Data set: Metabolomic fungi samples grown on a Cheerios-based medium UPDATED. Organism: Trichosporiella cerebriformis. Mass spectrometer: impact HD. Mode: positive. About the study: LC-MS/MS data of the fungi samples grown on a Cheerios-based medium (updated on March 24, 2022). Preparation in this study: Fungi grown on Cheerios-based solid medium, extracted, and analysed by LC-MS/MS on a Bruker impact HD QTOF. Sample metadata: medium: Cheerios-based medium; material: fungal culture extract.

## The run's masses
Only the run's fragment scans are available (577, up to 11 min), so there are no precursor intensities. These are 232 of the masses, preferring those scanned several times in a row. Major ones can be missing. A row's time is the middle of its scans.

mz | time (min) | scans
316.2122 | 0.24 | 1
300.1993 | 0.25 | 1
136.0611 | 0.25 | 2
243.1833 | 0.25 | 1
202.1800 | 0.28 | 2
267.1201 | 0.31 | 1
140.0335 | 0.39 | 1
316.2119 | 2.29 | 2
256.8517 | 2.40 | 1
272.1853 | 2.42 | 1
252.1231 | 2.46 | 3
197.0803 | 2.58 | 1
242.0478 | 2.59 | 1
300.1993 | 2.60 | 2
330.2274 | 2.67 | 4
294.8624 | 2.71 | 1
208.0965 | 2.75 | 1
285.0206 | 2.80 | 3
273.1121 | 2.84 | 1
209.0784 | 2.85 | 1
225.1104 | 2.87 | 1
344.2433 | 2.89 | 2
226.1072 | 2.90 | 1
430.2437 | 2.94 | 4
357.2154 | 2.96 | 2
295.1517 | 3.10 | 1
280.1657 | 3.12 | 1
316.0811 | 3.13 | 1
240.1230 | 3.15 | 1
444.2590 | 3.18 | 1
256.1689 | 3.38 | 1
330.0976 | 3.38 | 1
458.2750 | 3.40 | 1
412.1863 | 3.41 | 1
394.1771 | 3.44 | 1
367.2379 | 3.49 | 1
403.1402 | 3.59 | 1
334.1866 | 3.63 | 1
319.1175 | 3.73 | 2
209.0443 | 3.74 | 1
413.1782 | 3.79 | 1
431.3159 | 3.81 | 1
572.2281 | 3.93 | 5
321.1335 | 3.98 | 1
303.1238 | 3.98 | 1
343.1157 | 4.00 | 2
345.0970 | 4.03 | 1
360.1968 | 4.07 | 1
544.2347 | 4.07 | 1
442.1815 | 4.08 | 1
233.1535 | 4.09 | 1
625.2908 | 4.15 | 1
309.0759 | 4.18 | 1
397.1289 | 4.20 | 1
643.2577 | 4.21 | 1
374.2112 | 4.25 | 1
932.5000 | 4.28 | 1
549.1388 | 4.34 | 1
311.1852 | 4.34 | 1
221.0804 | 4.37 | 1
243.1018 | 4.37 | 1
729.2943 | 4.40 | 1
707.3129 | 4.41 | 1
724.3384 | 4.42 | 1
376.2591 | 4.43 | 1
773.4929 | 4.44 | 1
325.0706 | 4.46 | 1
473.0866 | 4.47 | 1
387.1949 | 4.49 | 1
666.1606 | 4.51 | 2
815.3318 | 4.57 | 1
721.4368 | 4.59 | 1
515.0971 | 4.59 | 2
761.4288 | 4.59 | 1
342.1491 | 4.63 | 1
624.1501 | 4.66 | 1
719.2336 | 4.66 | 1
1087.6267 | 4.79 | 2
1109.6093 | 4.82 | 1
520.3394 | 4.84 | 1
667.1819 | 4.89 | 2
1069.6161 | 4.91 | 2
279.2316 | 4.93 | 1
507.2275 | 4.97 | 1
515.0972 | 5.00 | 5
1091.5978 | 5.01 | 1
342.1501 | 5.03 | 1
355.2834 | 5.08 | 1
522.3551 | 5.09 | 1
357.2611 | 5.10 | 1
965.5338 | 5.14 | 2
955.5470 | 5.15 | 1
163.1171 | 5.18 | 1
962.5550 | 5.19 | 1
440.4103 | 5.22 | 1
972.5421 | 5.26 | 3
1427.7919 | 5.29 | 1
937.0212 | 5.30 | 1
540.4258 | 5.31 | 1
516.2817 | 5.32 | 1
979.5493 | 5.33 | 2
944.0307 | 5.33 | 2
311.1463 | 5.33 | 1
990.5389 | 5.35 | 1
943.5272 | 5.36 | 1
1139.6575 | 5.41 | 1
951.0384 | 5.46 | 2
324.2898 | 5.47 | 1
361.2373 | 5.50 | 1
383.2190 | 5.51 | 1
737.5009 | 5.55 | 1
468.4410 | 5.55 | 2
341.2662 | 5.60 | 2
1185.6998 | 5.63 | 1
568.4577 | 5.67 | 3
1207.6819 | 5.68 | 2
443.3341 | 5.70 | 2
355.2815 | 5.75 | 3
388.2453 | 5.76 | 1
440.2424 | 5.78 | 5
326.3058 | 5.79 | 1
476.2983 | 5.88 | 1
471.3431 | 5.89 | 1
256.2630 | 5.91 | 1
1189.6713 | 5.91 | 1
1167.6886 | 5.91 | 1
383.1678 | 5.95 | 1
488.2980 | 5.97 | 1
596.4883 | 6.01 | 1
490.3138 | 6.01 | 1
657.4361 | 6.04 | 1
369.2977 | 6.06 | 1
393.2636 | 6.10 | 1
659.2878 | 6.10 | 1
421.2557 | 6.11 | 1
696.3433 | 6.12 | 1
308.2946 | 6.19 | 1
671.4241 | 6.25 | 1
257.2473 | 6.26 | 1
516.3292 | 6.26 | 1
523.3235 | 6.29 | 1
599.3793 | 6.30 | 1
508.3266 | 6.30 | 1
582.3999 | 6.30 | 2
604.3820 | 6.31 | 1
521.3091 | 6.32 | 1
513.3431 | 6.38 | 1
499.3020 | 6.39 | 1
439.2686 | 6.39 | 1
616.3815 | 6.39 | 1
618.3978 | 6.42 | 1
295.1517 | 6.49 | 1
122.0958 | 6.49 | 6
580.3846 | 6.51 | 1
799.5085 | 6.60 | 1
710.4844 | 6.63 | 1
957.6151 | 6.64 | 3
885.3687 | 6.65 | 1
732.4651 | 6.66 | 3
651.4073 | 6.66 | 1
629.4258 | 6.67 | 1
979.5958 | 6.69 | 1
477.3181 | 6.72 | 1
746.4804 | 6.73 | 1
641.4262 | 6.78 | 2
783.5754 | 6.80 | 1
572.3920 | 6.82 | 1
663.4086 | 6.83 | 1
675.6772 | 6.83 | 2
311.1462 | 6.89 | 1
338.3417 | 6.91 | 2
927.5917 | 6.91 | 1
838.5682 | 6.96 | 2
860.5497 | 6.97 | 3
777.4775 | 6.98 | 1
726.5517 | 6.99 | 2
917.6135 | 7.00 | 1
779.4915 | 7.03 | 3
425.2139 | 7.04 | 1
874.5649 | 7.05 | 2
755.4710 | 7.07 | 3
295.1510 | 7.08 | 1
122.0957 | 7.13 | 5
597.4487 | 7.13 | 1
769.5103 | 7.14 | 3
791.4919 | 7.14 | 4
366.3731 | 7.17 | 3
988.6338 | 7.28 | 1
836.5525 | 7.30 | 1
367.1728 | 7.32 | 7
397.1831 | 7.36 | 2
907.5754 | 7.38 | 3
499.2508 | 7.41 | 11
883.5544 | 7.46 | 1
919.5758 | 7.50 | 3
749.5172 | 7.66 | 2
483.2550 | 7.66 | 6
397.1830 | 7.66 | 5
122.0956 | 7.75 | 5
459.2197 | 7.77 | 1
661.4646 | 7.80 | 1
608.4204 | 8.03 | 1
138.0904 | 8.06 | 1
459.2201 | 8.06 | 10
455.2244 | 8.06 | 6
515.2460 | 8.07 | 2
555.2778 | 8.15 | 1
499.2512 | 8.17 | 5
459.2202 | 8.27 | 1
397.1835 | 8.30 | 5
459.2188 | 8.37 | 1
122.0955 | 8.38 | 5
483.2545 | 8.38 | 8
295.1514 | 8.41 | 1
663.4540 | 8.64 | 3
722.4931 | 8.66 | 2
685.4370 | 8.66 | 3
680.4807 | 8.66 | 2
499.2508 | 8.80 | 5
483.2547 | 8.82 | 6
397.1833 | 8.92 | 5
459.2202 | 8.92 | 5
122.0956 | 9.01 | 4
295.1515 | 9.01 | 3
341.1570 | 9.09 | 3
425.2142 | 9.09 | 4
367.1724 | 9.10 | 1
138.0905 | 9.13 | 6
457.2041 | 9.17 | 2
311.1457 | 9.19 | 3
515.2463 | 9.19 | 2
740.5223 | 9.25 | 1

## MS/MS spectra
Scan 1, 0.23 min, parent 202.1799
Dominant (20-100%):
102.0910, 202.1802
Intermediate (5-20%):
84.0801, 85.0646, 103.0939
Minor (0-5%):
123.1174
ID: [M+H]+ of 4-Hydroxy-1-(2-hydroxyethyl)-2,2,6,6-tetramethylpiperidine (C11H23NO2); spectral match. CC1(C)CC(O)CC(C)(C)N1CCO Regioisomers cannot be ruled out by MS2.
Peaks: 202.1802 = C11H24NO2+ precursor | 123.1174 = C9H15+ | 102.0910 = C5H12NO+ | 85.0646 = C5H9O+ | 84.0801 = C5H10N+ tetrahydropyridinium (piperidine type)

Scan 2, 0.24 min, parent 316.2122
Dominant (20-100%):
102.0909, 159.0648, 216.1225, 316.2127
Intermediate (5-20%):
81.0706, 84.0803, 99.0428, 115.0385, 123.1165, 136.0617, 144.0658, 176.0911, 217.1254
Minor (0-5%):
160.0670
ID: [M+H]+ of C16H29NO5; a weak lead is COC(=O)CCC(=O)OCCN1C(C)(C)CC(O)CC1(C)C or something close to it. Estimated probability 0.52.
Structure candidates for C16H29NO5 [M+H]+, most likely first: COC(=O)CCC(=O)OCCN1C(C)(C)CC(O)CC1(C)C, p=0.37 | C=C(CC(=O)OC)OOCCN1C(C)(C)CC(O)CC1(C)C, p=0.06 | COC(=O)CCC(=O)OCCN1C(C)(C)CCC(O)C1(C)C, p=0.03 | not listed, p=0.54
Peaks: 316.2127 = C16H30NO5+ precursor | 216.1225 = C10H18NO4+ | 176.0911 = C7H14NO4+ | 159.0648 = C7H11O4+ | 144.0658 = C6H10NO3+ | 123.1165 = C9H15+ | 115.0385 = C5H7O3+ | 102.0909 = C5H12NO+ | 99.0428 = C5H7O2+ | 84.0803 = C5H10N+ | 81.0706 = C6H9+

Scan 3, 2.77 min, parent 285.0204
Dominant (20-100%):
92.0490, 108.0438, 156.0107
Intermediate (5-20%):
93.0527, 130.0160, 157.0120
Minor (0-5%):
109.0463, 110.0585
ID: [M+H]+, C10H9ClN4O2S, Nc1ccc(S(=O)(=O)Nc2ccc(Cl)nn2)cc1, Sulfachloropyridazine [level 2] Stereochemistry is not determined. Class: Benzenoids / Benzene and substituted derivatives.
Peaks: 156.0107 = C6H6NO2S+ | 130.0160 = C4H5ClN3+ | 108.0438 = C6H6NO+ | 92.0490 = C6H6N+

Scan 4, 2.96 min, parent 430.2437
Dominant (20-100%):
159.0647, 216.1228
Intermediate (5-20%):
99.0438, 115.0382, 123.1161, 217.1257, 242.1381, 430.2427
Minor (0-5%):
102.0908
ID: [M+H]+ of C21H35NO8, probably COC(=O)CCC(=O)OCCN1C(C)(C)CC(OC(=O)CCC(=O)OC)CC1(C)C. Estimated probability 0.78. Likely class: Carboxylic acids and derivatives.
Structure candidates for C21H35NO8 [M+H]+, most likely first: COC(=O)CCC(=O)OCCN1C(C)(C)CC(OC(=O)CCC(=O)OC)CC1(C)C, p=0.78 | not listed, p=0.22
Peaks: 430.2427 = C21H36NO8+ precursor | 242.1381 = C12H20NO4+ | 216.1228 = C10H18NO4+ | 159.0647 = C7H11O4+ | 123.1161 = C9H15+ | 115.0382 = C5H7O3+ | 102.0908 = C5H12NO+ | 99.0438 = C5H7O2+

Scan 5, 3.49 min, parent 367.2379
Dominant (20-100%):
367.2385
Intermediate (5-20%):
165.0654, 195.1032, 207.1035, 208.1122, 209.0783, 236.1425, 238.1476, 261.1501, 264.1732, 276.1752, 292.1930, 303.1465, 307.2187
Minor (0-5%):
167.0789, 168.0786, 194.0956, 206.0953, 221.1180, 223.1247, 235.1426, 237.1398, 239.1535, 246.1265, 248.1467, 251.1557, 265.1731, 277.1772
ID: [M+H]+ of C23H30N2O2, probably Fumigaclavine C, C=CC(C)(C)c1[nH]c2cccc3c2c1CC1C3C(OC(C)=O)C(C)CN1C.

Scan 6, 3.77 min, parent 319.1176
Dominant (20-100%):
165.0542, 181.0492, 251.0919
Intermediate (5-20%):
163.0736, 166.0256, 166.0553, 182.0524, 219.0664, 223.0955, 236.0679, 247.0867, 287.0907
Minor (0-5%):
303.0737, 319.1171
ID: [M+H]+ of Dechlorogriseofulvin (C17H18O6); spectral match. COC1=CC(=O)CC(C)C12Oc1cc(OC)cc(OC)c1C2=O. (Organoheterocyclic compounds > Benzofurans).
Peaks: 319.1171 = C17H19O6+ precursor | 287.0907 = C16H15O5+ | 223.0955 = C12H15O4+ | 181.0492 = C9H9O4+ | 165.0542 = C9H9O3+

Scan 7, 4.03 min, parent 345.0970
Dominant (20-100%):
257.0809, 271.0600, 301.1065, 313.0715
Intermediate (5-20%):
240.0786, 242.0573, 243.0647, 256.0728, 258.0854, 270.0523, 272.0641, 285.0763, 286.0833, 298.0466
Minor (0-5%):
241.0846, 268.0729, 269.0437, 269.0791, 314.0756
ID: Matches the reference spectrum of Trypacidin. Formula C18H16O7, ion [M+H]+, structure COC(=O)C1=CC(=O)C=C(OC)C12Oc1cc(C)cc(OC)c1C2=O. Regioisomers cannot be ruled out by MS2. Belongs to Organoheterocyclic compounds > Benzofurans.
Peaks: 301.1065 = C17H17O5+ | 298.0466 = C16H10O6+• | 286.0833 = C16H14O5+• | 271.0600 = C15H11O5+ | 269.0791 = C16H13O4+ | 269.0437 = C15H9O5+ | 257.0809 = C15H13O4+ | 243.0647 = C14H11O4+

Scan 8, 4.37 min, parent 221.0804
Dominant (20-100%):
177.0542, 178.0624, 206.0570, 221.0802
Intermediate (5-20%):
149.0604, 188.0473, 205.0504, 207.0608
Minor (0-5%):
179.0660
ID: Likely Eugenitin, COc1cc2oc(C)cc(=O)c2c(O)c1C or a close isomer (C12H12O4, [M+H]+). Estimated probability 0.78. Likely class: Benzopyrans.
Structure candidates for C12H12O4 [M+H]+, most likely first: Eugenitin, COc1cc2oc(C)cc(=O)c2c(O)c1C, p=0.37 | 2,6-dimethyl-5-methoxyl-7-hydroxylchromone, COc1c(C)c(O)cc2oc(C)cc(=O)c12, p=0.06 | Isoeugenitin, COc1cc(O)c2c(=O)cc(C)oc2c1C, p=0.04 | not listed, p=0.53
Peaks: 221.0802 = C12H13O4+ precursor | 206.0570 = C11H10O4+• | 178.0624 = C10H10O3+• | 177.0542 = C10H9O3+

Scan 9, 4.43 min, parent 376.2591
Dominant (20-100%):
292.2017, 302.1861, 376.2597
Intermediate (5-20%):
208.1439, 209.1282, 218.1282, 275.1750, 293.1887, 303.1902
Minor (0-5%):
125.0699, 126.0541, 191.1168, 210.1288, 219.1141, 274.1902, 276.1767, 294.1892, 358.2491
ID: [M+H]+ of C21H33N3O3, probably CC(C)(C)C(=O)Nc1cc(NC(=O)C(C)(C)C)cc(NC(=O)C(C)(C)C)c1. Estimated probability 0.71. Likely class: Benzene and substituted derivatives.
Structure candidates for C21H33N3O3 [M+H]+, most likely first: CC(C)(C)C(=O)Nc1cc(NC(=O)C(C)(C)C)cc(NC(=O)C(C)(C)C)c1, p=0.71 | not listed, p=0.29
Peaks: 376.2597 = C21H34N3O3+ precursor | 358.2491 = C21H32N3O2+ | 302.1861 = C17H24N3O2+ | 292.2017 = C16H26N3O2+ | 275.1750 = C16H23N2O2+ | 274.1902 = C16H24N3O+ | 218.1282 = C12H16N3O+ | 209.1282 = C11H17N2O2+ | 208.1439 = C11H18N3O+ | 191.1168 = C11H15N2O+ | 126.0541 = C6H8NO2+ | 125.0699 = C6H9N2O+

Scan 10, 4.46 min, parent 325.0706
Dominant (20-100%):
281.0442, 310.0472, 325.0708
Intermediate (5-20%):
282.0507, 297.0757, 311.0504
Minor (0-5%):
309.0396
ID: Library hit: Sterigmatocystin; C18H12O6; [M+H]+; COc1cc2c(c3oc4cccc(O)c4c(=O)c13)C1C=COC1O2. Stereochemistry is not determined. Belongs to Phenylpropanoids and polyketides / Sterigmatocystins.
Peaks: 325.0708 = C18H13O6+ precursor | 310.0472 = C17H10O6+• | 309.0396 = C17H9O6+ | 297.0757 = C17H13O5+ | 282.0507 = C16H10O5+• | 281.0442 = C16H9O5+

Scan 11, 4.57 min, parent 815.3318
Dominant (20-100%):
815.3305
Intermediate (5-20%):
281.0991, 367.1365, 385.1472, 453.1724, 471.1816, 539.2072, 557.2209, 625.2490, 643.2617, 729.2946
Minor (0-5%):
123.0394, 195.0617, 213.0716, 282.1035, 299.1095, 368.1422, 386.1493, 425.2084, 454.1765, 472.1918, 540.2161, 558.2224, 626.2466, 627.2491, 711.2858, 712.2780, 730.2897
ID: [M+Na]+ of C36H56O19, probably CC(O)CC(=O)OC(C)CC(=O)OC(C)CC(=O)OC(C)CC(=O)OC(C)CC(=O)OC(C)CC(=O)OC(C)CC(=O)OC(C)CC(=O)OC(C)CC(=O)O. Estimated probability 0.75. Likely class: Carboxylic acids and derivatives.
Structure candidates for C36H56O19 [M+Na]+, most likely first: CC(O)CC(=O)OC(C)CC(=O)OC(C)CC(=O)OC(C)CC(=O)OC(C)CC(=O)OC(C)CC(=O)OC(C)CC(=O)OC(C)CC(=O)OC(C)CC(=O)O, p=0.75 | not listed, p=0.25
Peaks: 815.3305 = C36H56NaO19+ precursor | 729.2946 = C34H49O17+ | 711.2858 = C34H47O16+ | 627.2491 = C26H43O17+ | 625.2490 = C30H41O14+ | 557.2209 = C26H37O13+ | 540.2161 = C24H37NaO12+• | 539.2072 = C24H36NaO12+ | 471.1816 = C20H32NaO11+ | 299.1095 = C12H20NaO7+ | 281.0991 = C12H18NaO6+ | 195.0617 = C8H12NaO4+

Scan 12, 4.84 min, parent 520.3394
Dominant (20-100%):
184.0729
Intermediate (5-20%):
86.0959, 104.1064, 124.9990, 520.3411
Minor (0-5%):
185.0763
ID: LPC 18:2, C26H50NO7P, [M+H]+; lysophosphatidylcholine by its class-specific fragments. Double-bond position and branching are not determined.
Peaks: 520.3411 = C26H51NO7P+ precursor | 184.0729 = C5H15NO4P+ | 124.9990 = C2H6O4P+ | 104.1064 = C5H14NO+ | 86.0959 = C5H12N+

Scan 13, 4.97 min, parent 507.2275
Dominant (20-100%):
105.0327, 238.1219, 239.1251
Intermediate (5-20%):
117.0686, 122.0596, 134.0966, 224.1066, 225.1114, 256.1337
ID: Neutral formula C32H30N2O4 ([M+H]+); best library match Asperphenamate, SMILES O=C(NC(COC(=O)C(Cc1ccccc1)NC(=O)c1ccccc1)Cc1ccccc1)c1ccccc1. No standard was run, so an isomer is possible. Class: Organic acids and derivatives > Carboxylic acids and derivatives.
Peaks: 238.1219 = C16H16NO+ | 224.1066 = C15H14NO+ | 134.0966 = C9H12N+ | 122.0596 = C7H8NO+ | 117.0686 = C9H9+ | 105.0327 = C7H5O+ benzoyl

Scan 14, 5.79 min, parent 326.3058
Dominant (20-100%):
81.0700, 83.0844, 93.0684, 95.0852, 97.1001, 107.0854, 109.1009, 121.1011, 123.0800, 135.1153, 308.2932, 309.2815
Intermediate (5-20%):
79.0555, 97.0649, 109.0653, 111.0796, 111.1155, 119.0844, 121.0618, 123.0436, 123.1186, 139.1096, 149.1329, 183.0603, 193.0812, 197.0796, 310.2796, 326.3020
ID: A weak lead: NAE 18:1, C20H39NO2, [M+H]+. Estimated probability 0.51.
Peaks: 326.3020 = C20H40NO2+ precursor | 308.2932 = C20H38NO+ | 149.1329 = C11H17+ | 121.1011 = C9H13+ | 119.0844 = C9H11+ | 111.1155 = C8H15+ | 111.0796 = C7H11O+ | 109.1009 = C8H13+ | 109.0653 = C7H9O+ | 107.0854 = C8H11+ | 97.1001 = C7H13+ | 97.0649 = C6H9O+ | 95.0852 = C7H11+ | 83.0844 = C6H11+ | 81.0700 = C6H9+

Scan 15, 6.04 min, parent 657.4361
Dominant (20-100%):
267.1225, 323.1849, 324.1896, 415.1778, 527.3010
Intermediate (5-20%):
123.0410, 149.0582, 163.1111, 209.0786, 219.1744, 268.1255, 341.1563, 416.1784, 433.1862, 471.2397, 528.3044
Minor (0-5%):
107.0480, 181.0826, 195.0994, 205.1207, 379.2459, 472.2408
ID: Tentatively CC(C)(C)c1cc(CCC(=O)OCC(CO)(CO)COC(=O)CCc2cc(C(C)(C)C)c(O)c(C(C)(C)C)c2)cc(C(C)(C)C)c1O (C39H60O8, [M+H]+). Estimated probability 0.63. Likely class: Benzene and substituted derivatives.
Structure candidates for C39H60O8 [M+H]+, most likely first: CC(C)(C)c1cc(CCC(=O)OCC(CO)(CO)COC(=O)CCc2cc(C(C)(C)C)c(O)c(C(C)(C)C)c2)cc(C(C)(C)C)c1O, p=0.63 | CC(C)(C)c1cc(CCC(=O)OCC(C)(COC(=O)CCc2cc(C(C)(C)C)c(O)c(C(C)(C)C)c2)C(O)O)cc(C(C)(C)C)c1O, p=0.07 | not listed, p=0.30
Peaks: 379.2459 = C22H35O5+ | 323.1849 = C18H27O5+ | 267.1225 = C14H19O5+ | 219.1744 = C15H23O+ | 205.1207 = C13H17O2+ | 163.1111 = C11H15O+ | 107.0480 = C7H7O+

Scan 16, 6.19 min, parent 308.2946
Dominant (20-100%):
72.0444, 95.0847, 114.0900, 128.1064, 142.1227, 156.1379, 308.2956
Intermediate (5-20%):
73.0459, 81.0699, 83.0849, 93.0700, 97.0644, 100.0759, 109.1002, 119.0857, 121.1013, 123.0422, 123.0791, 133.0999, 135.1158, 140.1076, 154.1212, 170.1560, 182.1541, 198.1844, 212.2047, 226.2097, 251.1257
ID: A weak lead: FA 18:2 amide of dimethylamine, C20H37NO, [M+H]+. Estimated probability 0.59.
Peaks: 308.2956 = C20H38NO+ precursor | 198.1844 = C12H24NO+ | 182.1541 = C11H20NO+ | 156.1379 = C9H18NO+ | 154.1212 = C9H16NO+ | 142.1227 = C8H16NO+ | 135.1158 = C10H15+ | 133.0999 = C10H13+ | 128.1064 = C7H14NO+ | 121.1013 = C9H13+ | 119.0857 = C9H11+ | 114.0900 = C6H12NO+ | 109.1002 = C8H13+ | 100.0759 = C5H10NO+ | 97.0644 = C6H9O+ | 95.0847 = C7H11+ | 93.0700 = C7H9+ | 83.0849 = C6H11+ | 81.0699 = C6H9+ | 72.0444 = C3H6NO+

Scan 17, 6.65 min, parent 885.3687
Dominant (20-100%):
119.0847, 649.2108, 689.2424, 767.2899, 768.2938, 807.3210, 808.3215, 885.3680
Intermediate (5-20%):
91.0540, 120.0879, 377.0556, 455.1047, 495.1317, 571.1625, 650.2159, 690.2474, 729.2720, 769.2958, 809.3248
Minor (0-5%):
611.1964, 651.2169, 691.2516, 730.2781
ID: Tentatively CC(C)(c1ccccc1)c1ccc(OP2(=O)OCC3(CO2)COP(=O)(Oc2ccc(C(C)(C)c4ccccc4)cc2C(C)(C)c2ccccc2)OC3)c(C(C)(C)c2ccccc2)c1 (C53H58O8P2, [M+H]+). Estimated probability 0.55.
Structure candidates for C53H58O8P2 [M+H]+, most likely first: CC(C)(c1ccccc1)c1ccc(OP2(=O)OCC3(CO2)COP(=O)(Oc2ccc(C(C)(C)c4ccccc4)cc2C(C)(C)c2ccccc2)OC3)c(C(C)(C)c2ccccc2)c1, p=0.55 | not listed, p=0.45
Peaks: 885.3680 = C53H59O8P2+ precursor | 807.3210 = C47H53O8P2+ | 768.2938 = C44H50O8P2+• | 729.2720 = C41H47O8P2+ | 611.1964 = C39H32O5P+ | 571.1625 = C29H33O8P2+ | 495.1317 = C23H29O8P2+ | 377.0556 = C21H14O5P+ | 119.0847 = C9H11+ | 91.0540 = C7H7+

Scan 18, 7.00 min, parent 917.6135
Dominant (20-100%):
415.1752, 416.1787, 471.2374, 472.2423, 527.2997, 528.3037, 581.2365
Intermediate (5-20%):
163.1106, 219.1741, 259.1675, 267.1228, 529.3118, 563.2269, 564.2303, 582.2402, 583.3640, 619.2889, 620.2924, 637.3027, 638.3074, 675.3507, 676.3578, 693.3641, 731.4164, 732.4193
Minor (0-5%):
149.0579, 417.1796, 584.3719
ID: Tentatively CC(C)(C)c1cc(CCC(=O)OCC(CO)(COC(=O)CCc2cc(C(C)(C)C)c(O)c(C(C)(C)C)c2)COC(=O)CCc2cc(C(C)(C)C)c(O)c(C(C)(C)C)c2)cc(C(C)(C)C)c1O (C56H84O10, [M+H]+). This scan alone may not settle the call. Estimated probability 0.68.
Structure candidates for C56H84O10 [M+H]+, most likely first: CC(C)(C)c1cc(CCC(=O)OCC(CO)(COC(=O)CCc2cc(C(C)(C)C)c(O)c(C(C)(C)C)c2)COC(=O)CCc2cc(C(C)(C)C)c(O)c(C(C)(C)C)c2)cc(C(C)(C)C)c1O, p=0.68 | not listed, p=0.32
Peaks: 675.3507 = C40H51O9+ | 619.2889 = C36H43O9+ | 581.2365 = C32H37O10+ | 563.2269 = C32H35O9+ | 527.2997 = C31H43O7+ | 471.2374 = C27H35O7+ | 415.1752 = C23H27O7+ | 267.1228 = C14H19O5+ | 259.1675 = C17H23O2+ | 219.1741 = C15H23O+ | 163.1106 = C11H15O+

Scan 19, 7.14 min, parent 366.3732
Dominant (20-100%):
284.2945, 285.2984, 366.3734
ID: Likely N-cyclohexyloctadecanamide, CCCCCCCCCCCCCCCCCC(=O)NC1CCCCC1 or a close isomer (C24H47NO, [M+H]+). Estimated probability 0.78. Likely class: Fatty Acyls.
Peaks: 366.3734 = C24H48NO+ precursor | 284.2945 = C18H38NO+

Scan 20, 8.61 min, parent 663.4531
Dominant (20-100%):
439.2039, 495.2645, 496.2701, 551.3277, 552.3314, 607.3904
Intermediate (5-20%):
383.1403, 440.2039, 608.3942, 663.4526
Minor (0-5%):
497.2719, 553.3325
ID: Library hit: Tris(2,4-di-tert-butylphenyl)phosphate; C42H63O4P; [M+H]+; CC(C)(C)c1ccc(OP(=O)(Oc2ccc(C(C)(C)C)cc2C(C)(C)C)Oc2ccc(C(C)(C)C)cc2C(C)(C)C)c(C(C)(C)C)c1. Compound class: Organic acids and derivatives > Organic phosphoric acids and derivatives.
Peaks: 663.4526 = C42H64O4P+ precursor | 607.3904 = C38H56O4P+ | 551.3277 = C34H48O4P+ | 495.2645 = C30H40O4P+ | 383.1403 = C22H24O4P+

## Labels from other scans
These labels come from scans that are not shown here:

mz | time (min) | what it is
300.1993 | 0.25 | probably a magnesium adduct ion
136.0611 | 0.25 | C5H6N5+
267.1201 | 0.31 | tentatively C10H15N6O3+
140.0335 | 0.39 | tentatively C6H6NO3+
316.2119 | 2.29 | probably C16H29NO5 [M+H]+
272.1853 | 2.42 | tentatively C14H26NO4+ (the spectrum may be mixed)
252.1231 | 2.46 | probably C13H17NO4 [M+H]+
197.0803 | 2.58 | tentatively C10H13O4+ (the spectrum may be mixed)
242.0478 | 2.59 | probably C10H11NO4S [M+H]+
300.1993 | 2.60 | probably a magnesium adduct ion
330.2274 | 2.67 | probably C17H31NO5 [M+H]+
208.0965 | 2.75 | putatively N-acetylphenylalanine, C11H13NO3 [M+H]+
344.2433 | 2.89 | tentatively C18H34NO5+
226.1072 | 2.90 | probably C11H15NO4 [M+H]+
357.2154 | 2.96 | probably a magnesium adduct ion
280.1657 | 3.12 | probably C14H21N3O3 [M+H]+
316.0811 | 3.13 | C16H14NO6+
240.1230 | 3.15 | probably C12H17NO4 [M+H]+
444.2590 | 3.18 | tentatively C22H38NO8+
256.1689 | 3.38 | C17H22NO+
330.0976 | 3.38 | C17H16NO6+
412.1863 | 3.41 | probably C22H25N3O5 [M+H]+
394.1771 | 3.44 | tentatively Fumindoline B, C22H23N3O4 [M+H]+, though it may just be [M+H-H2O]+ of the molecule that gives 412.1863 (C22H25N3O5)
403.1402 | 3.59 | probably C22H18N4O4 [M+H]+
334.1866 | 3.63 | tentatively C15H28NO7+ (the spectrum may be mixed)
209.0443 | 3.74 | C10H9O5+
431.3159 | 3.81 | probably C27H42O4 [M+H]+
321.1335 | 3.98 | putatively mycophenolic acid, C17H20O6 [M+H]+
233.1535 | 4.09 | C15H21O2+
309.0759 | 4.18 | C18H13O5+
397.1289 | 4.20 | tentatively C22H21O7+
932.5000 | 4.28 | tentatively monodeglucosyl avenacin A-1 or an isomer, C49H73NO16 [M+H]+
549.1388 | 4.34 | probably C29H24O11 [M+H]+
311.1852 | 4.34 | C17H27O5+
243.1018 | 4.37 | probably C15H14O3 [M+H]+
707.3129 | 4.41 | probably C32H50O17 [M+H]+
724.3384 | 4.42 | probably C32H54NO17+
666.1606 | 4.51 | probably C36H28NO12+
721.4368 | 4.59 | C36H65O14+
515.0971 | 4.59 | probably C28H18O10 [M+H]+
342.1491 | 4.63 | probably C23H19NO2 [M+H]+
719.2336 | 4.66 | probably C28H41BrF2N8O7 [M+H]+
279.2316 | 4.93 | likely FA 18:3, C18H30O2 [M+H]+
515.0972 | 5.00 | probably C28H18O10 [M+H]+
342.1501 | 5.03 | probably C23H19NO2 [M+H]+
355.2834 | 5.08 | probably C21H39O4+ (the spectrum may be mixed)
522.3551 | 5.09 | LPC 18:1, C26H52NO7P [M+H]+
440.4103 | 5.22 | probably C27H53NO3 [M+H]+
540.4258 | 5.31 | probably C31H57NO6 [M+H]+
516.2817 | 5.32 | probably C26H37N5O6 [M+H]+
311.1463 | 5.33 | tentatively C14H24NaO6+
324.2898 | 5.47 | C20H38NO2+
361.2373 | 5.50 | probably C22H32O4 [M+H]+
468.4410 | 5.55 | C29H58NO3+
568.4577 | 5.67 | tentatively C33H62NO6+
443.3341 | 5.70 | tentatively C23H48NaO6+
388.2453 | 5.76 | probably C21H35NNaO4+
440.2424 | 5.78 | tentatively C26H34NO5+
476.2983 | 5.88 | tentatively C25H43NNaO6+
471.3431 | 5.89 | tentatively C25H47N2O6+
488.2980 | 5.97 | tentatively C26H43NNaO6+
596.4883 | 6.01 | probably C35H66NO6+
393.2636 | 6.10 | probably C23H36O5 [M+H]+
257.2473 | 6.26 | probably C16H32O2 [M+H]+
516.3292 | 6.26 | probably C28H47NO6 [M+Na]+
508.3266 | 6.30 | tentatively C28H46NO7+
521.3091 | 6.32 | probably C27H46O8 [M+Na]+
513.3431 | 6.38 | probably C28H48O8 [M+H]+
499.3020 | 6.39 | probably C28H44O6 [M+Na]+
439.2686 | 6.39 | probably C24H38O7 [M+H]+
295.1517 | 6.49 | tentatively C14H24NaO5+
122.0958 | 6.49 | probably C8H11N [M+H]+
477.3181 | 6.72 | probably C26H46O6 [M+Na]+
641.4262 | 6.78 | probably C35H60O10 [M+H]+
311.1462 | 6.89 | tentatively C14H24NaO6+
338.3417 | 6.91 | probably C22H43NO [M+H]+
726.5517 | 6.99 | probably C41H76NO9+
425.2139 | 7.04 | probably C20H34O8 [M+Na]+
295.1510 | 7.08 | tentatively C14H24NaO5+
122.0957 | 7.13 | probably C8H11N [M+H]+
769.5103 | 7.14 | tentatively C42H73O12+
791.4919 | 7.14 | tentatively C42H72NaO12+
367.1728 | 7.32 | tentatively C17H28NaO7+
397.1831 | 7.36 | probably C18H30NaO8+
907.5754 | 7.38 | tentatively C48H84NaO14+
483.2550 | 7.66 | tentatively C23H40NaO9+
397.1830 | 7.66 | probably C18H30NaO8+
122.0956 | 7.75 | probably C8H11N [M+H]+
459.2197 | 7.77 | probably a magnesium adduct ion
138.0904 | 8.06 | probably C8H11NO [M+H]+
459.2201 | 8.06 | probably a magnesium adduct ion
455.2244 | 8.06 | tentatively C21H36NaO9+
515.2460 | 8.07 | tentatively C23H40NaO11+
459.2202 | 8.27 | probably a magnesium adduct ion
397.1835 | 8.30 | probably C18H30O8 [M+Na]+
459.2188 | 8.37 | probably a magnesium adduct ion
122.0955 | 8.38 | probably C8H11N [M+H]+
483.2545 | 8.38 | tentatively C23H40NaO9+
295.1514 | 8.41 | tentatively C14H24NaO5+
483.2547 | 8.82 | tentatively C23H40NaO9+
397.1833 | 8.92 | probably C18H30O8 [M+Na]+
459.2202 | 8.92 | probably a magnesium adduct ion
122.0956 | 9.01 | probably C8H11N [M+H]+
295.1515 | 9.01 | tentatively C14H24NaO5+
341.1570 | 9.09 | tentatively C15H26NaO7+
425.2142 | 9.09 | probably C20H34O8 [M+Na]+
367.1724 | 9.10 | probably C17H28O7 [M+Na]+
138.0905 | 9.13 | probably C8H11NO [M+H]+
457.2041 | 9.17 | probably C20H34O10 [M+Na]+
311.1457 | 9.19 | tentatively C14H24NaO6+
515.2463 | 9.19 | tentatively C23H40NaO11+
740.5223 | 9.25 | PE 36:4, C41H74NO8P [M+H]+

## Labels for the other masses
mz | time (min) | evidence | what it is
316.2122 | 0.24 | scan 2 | tentatively COC(=O)CCC(=O)OCCN1C(C)(C)CC(O)CC1(C)C or an isomer, C16H29NO5 [M+H]+, usually a lab contaminant
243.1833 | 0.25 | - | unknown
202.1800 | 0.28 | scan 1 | putatively 4-Hydroxy-1-(2-hydroxyethyl)-2,2,6,6-tetramethylpiperidine, C11H23NO2 [M+H]+, usually a lab contaminant
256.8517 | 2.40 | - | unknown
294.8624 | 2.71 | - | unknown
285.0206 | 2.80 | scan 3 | putatively Sulfachloropyridazine, C10H9ClN4O2S [M+H]+, often an added standard
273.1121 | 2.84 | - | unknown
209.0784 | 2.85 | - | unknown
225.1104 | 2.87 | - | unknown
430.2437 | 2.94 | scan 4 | likely COC(=O)CCC(=O)OCCN1C(C)(C)CC(OC(=O)CCC(=O)OC)CC1(C)C, C21H35NO8 [M+H]+, usually a lab contaminant
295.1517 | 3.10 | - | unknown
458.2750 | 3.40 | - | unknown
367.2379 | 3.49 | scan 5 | likely Fumigaclavine C, C23H30N2O2 [M+H]+
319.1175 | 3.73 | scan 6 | putatively Dechlorogriseofulvin, C17H18O6 [M+H]+
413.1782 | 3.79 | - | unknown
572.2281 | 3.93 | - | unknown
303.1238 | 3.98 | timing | probably [M+H-H2O]+ of the molecule that gives 321.1335 (putatively mycophenolic acid)
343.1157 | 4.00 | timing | probably [M+Na]+ of the molecule that gives 321.1335 (putatively mycophenolic acid)
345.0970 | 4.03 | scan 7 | putatively Trypacidin, C18H16O7 [M+H]+
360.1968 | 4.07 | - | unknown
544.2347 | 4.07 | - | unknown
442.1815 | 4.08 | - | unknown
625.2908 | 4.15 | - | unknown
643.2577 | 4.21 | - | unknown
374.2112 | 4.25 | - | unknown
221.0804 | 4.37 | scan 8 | likely Eugenitin or an isomer, C12H12O4 [M+H]+
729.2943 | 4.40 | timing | probably [M+Na]+ of the molecule that gives 707.3129 (C32H50O17)
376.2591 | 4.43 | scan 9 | likely CC(C)(C)C(=O)Nc1cc(NC(=O)C(C)(C)C)cc(NC(=O)C(C)(C)C)c1, C21H33N3O3 [M+H]+, usually a lab contaminant
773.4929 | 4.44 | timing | probably [2M+Na]+ of the molecule that gives 376.2591 (C21H33N3O3), usually a lab contaminant
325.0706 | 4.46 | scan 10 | putatively Sterigmatocystin, C18H12O6 [M+H]+
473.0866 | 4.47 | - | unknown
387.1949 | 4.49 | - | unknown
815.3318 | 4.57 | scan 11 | likely CC(O)CC(=O)OC(C)CC(=O)OC(C)CC(=O)OC(C)CC(=O)OC(C)CC(=O)OC(C)CC(=O)OC(C)CC(=O)OC(C)CC(=O)OC(C)CC(=O)O, C36H56O19 [M+Na]+, usually a lab contaminant
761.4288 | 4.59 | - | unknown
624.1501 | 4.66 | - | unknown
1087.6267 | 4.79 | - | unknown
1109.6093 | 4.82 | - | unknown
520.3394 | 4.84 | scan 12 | LPC 18:2, C26H50NO7P [M+H]+
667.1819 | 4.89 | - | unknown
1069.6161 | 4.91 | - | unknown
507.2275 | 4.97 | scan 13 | putatively Asperphenamate, C32H30N2O4 [M+H]+
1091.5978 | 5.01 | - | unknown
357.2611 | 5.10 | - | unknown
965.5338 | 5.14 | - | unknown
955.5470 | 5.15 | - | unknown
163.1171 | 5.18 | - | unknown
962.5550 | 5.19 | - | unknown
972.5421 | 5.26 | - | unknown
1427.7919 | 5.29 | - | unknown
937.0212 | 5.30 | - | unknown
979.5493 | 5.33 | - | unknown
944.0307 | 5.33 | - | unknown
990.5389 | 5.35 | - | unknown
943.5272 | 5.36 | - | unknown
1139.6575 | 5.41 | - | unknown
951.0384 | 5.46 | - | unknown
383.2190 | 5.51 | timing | probably [M+Na]+ of the molecule that gives 361.2373 (C22H32O4)
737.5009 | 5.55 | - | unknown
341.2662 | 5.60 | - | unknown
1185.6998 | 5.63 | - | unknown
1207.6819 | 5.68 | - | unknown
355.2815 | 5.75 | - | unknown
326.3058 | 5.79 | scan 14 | tentatively NAE 18:1, C20H39NO2 [M+H]+
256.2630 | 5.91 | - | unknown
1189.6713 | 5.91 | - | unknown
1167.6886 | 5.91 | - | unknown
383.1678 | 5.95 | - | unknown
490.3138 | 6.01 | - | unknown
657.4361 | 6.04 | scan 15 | tentatively CC(C)(C)c1cc(CCC(=O)OCC(CO)(CO)COC(=O)CCc2cc(C(C)(C)C)c(O)c(C(C)(C)C)c2)cc(C(C)(C)C)c1O, C39H60O8 [M+H]+, usually a lab contaminant
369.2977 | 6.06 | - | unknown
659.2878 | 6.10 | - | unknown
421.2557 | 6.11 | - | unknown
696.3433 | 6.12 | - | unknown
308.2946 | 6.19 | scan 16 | tentatively FA 18:2 amide of dimethylamine, C20H37NO [M+H]+
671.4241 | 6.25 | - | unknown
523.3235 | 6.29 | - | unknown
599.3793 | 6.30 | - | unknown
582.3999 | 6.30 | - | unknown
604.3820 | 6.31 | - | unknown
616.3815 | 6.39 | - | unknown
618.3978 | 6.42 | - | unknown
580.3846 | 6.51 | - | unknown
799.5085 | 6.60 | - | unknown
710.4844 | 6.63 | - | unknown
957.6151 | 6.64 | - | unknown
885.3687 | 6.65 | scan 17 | tentatively CC(C)(c1ccccc1)c1ccc(OP2(=O)OCC3(CO2)COP(=O)(Oc2ccc(C(C)(C)c4ccccc4)cc2C(C)(C)c2ccccc2)OC3)c(C(C)(C)c2ccccc2)c1, C53H58O8P2 [M+H]+, usually a lab contaminant
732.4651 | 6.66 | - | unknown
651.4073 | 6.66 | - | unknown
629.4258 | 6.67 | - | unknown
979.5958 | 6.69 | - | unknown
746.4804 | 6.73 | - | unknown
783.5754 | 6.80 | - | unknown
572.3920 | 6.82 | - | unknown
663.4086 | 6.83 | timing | probably [M+Na]+ of the molecule that gives 641.4262 (C35H60O10)
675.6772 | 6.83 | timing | probably [2M+H]+ of the molecule that gives 338.3417 (C22H43NO)
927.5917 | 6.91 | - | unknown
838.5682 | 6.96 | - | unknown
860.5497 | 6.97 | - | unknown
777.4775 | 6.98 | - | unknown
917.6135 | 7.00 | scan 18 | tentatively CC(C)(C)c1cc(CCC(=O)OCC(CO)(COC(=O)CCc2cc(C(C)(C)C)c(O)c(C(C)(C)C)c2)COC(=O)CCc2cc(C(C)(C)C)c(O)c(C(C)(C)C)c2)cc(C(C)(C)C)c1O, C56H84O10 [M+H]+, usually a lab contaminant
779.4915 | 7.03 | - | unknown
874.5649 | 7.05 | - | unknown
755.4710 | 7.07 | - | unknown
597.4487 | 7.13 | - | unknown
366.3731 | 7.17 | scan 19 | likely N-cyclohexyloctadecanamide or an isomer, C24H47NO [M+H]+, usually a lab contaminant
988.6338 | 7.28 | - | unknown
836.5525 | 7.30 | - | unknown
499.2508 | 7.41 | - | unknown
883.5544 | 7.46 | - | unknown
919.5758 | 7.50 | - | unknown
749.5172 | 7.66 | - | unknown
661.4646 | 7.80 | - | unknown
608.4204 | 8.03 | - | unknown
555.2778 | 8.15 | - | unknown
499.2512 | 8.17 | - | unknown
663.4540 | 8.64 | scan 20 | putatively Tris(2,4-di-tert-butylphenyl)phosphate, C42H63O4P [M+H]+, usually a lab contaminant
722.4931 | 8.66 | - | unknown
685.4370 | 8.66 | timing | probably [M+Na]+ of the molecule that gives 663.4540 (putatively Tris(2,4-di-tert-butylphenyl)phosphate), usually a lab contaminant
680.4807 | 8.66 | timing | probably [M+NH4]+ of the molecule that gives 663.4540 (putatively Tris(2,4-di-tert-butylphenyl)phosphate), usually a lab contaminant
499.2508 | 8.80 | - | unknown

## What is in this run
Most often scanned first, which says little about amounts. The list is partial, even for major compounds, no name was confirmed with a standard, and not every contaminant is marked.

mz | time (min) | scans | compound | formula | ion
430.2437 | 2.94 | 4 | likely COC(=O)CCC(=O)OCCN1C(C)(C)CC(OC(=O)CCC(=O)OC)CC1(C)C, usually a lab contaminant | C21H35NO8 | [M+H]+
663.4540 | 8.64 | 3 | putatively Tris(2,4-di-tert-butylphenyl)phosphate, usually a lab contaminant | C42H63O4P | [M+H]+
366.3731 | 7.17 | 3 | likely N-cyclohexyloctadecanamide or an isomer, usually a lab contaminant | C24H47NO | [M+H]+
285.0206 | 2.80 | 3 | putatively Sulfachloropyridazine, often an added standard | C10H9ClN4O2S | [M+H]+
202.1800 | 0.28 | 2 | putatively 4-Hydroxy-1-(2-hydroxyethyl)-2,2,6,6-tetramethylpiperidine, usually a lab contaminant | C11H23NO2 | [M+H]+
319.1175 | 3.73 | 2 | putatively Dechlorogriseofulvin | C17H18O6 | [M+H]+
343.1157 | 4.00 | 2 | putatively mycophenolic acid | C17H20O6 | probably [M+Na]+
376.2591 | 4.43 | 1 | likely CC(C)(C)C(=O)Nc1cc(NC(=O)C(C)(C)C)cc(NC(=O)C(C)(C)C)c1, usually a lab contaminant | C21H33N3O3 | [M+H]+
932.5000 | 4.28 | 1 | tentatively monodeglucosyl avenacin A-1 or an isomer | C49H73NO16 | [M+H]+
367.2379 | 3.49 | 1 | likely Fumigaclavine C | C23H30N2O2 | [M+H]+
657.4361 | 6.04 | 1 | tentatively CC(C)(C)c1cc(CCC(=O)OCC(CO)(CO)COC(=O)CCc2cc(C(C)(C)C)c(O)c(C(C)(C)C)c2)cc(C(C)(C)C)c1O, usually a lab contaminant | C39H60O8 | [M+H]+
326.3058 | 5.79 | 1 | tentatively NAE 18:1 | C20H39NO2 | [M+H]+
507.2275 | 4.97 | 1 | putatively Asperphenamate | C32H30N2O4 | [M+H]+
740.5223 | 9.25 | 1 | PE 36:4 | C41H74NO8P | [M+H]+
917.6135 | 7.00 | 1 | tentatively CC(C)(C)c1cc(CCC(=O)OCC(CO)(COC(=O)CCc2cc(C(C)(C)C)c(O)c(C(C)(C)C)c2)COC(=O)CCc2cc(C(C)(C)C)c(O)c(C(C)(C)C)c2)cc(C(C)(C)C)c1O, usually a lab contaminant | C56H84O10 | [M+H]+
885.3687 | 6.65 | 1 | tentatively CC(C)(c1ccccc1)c1ccc(OP2(=O)OCC3(CO2)COP(=O)(Oc2ccc(C(C)(C)c4ccccc4)cc2C(C)(C)c2ccccc2)OC3)c(C(C)(C)c2ccccc2)c1, usually a lab contaminant | C53H58O8P2 | [M+H]+
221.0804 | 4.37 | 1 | likely Eugenitin or an isomer | C12H12O4 | [M+H]+
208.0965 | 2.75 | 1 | putatively N-acetylphenylalanine | C11H13NO3 | [M+H]+
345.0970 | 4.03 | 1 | putatively Trypacidin | C18H16O7 | [M+H]+
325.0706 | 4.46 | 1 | putatively Sterigmatocystin | C18H12O6 | [M+H]+
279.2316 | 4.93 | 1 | likely FA 18:3 | C18H30O2 | [M+H]+
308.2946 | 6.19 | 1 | tentatively FA 18:2 amide of dimethylamine | C20H37NO | [M+H]+
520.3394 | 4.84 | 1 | LPC 18:2 | C26H50NO7P | [M+H]+
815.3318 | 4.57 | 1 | likely CC(O)CC(=O)OC(C)CC(=O)OC(C)CC(=O)OC(C)CC(=O)OC(C)CC(=O)OC(C)CC(=O)OC(C)CC(=O)OC(C)CC(=O)OC(C)CC(=O)O, usually a lab contaminant | C36H56O19 | [M+Na]+
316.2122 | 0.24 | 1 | tentatively COC(=O)CCC(=O)OCCN1C(C)(C)CC(O)CC1(C)C or an isomer, usually a lab contaminant | C16H29NO5 | [M+H]+
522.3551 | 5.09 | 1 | LPC 18:1 | C26H52NO7P | [M+H]+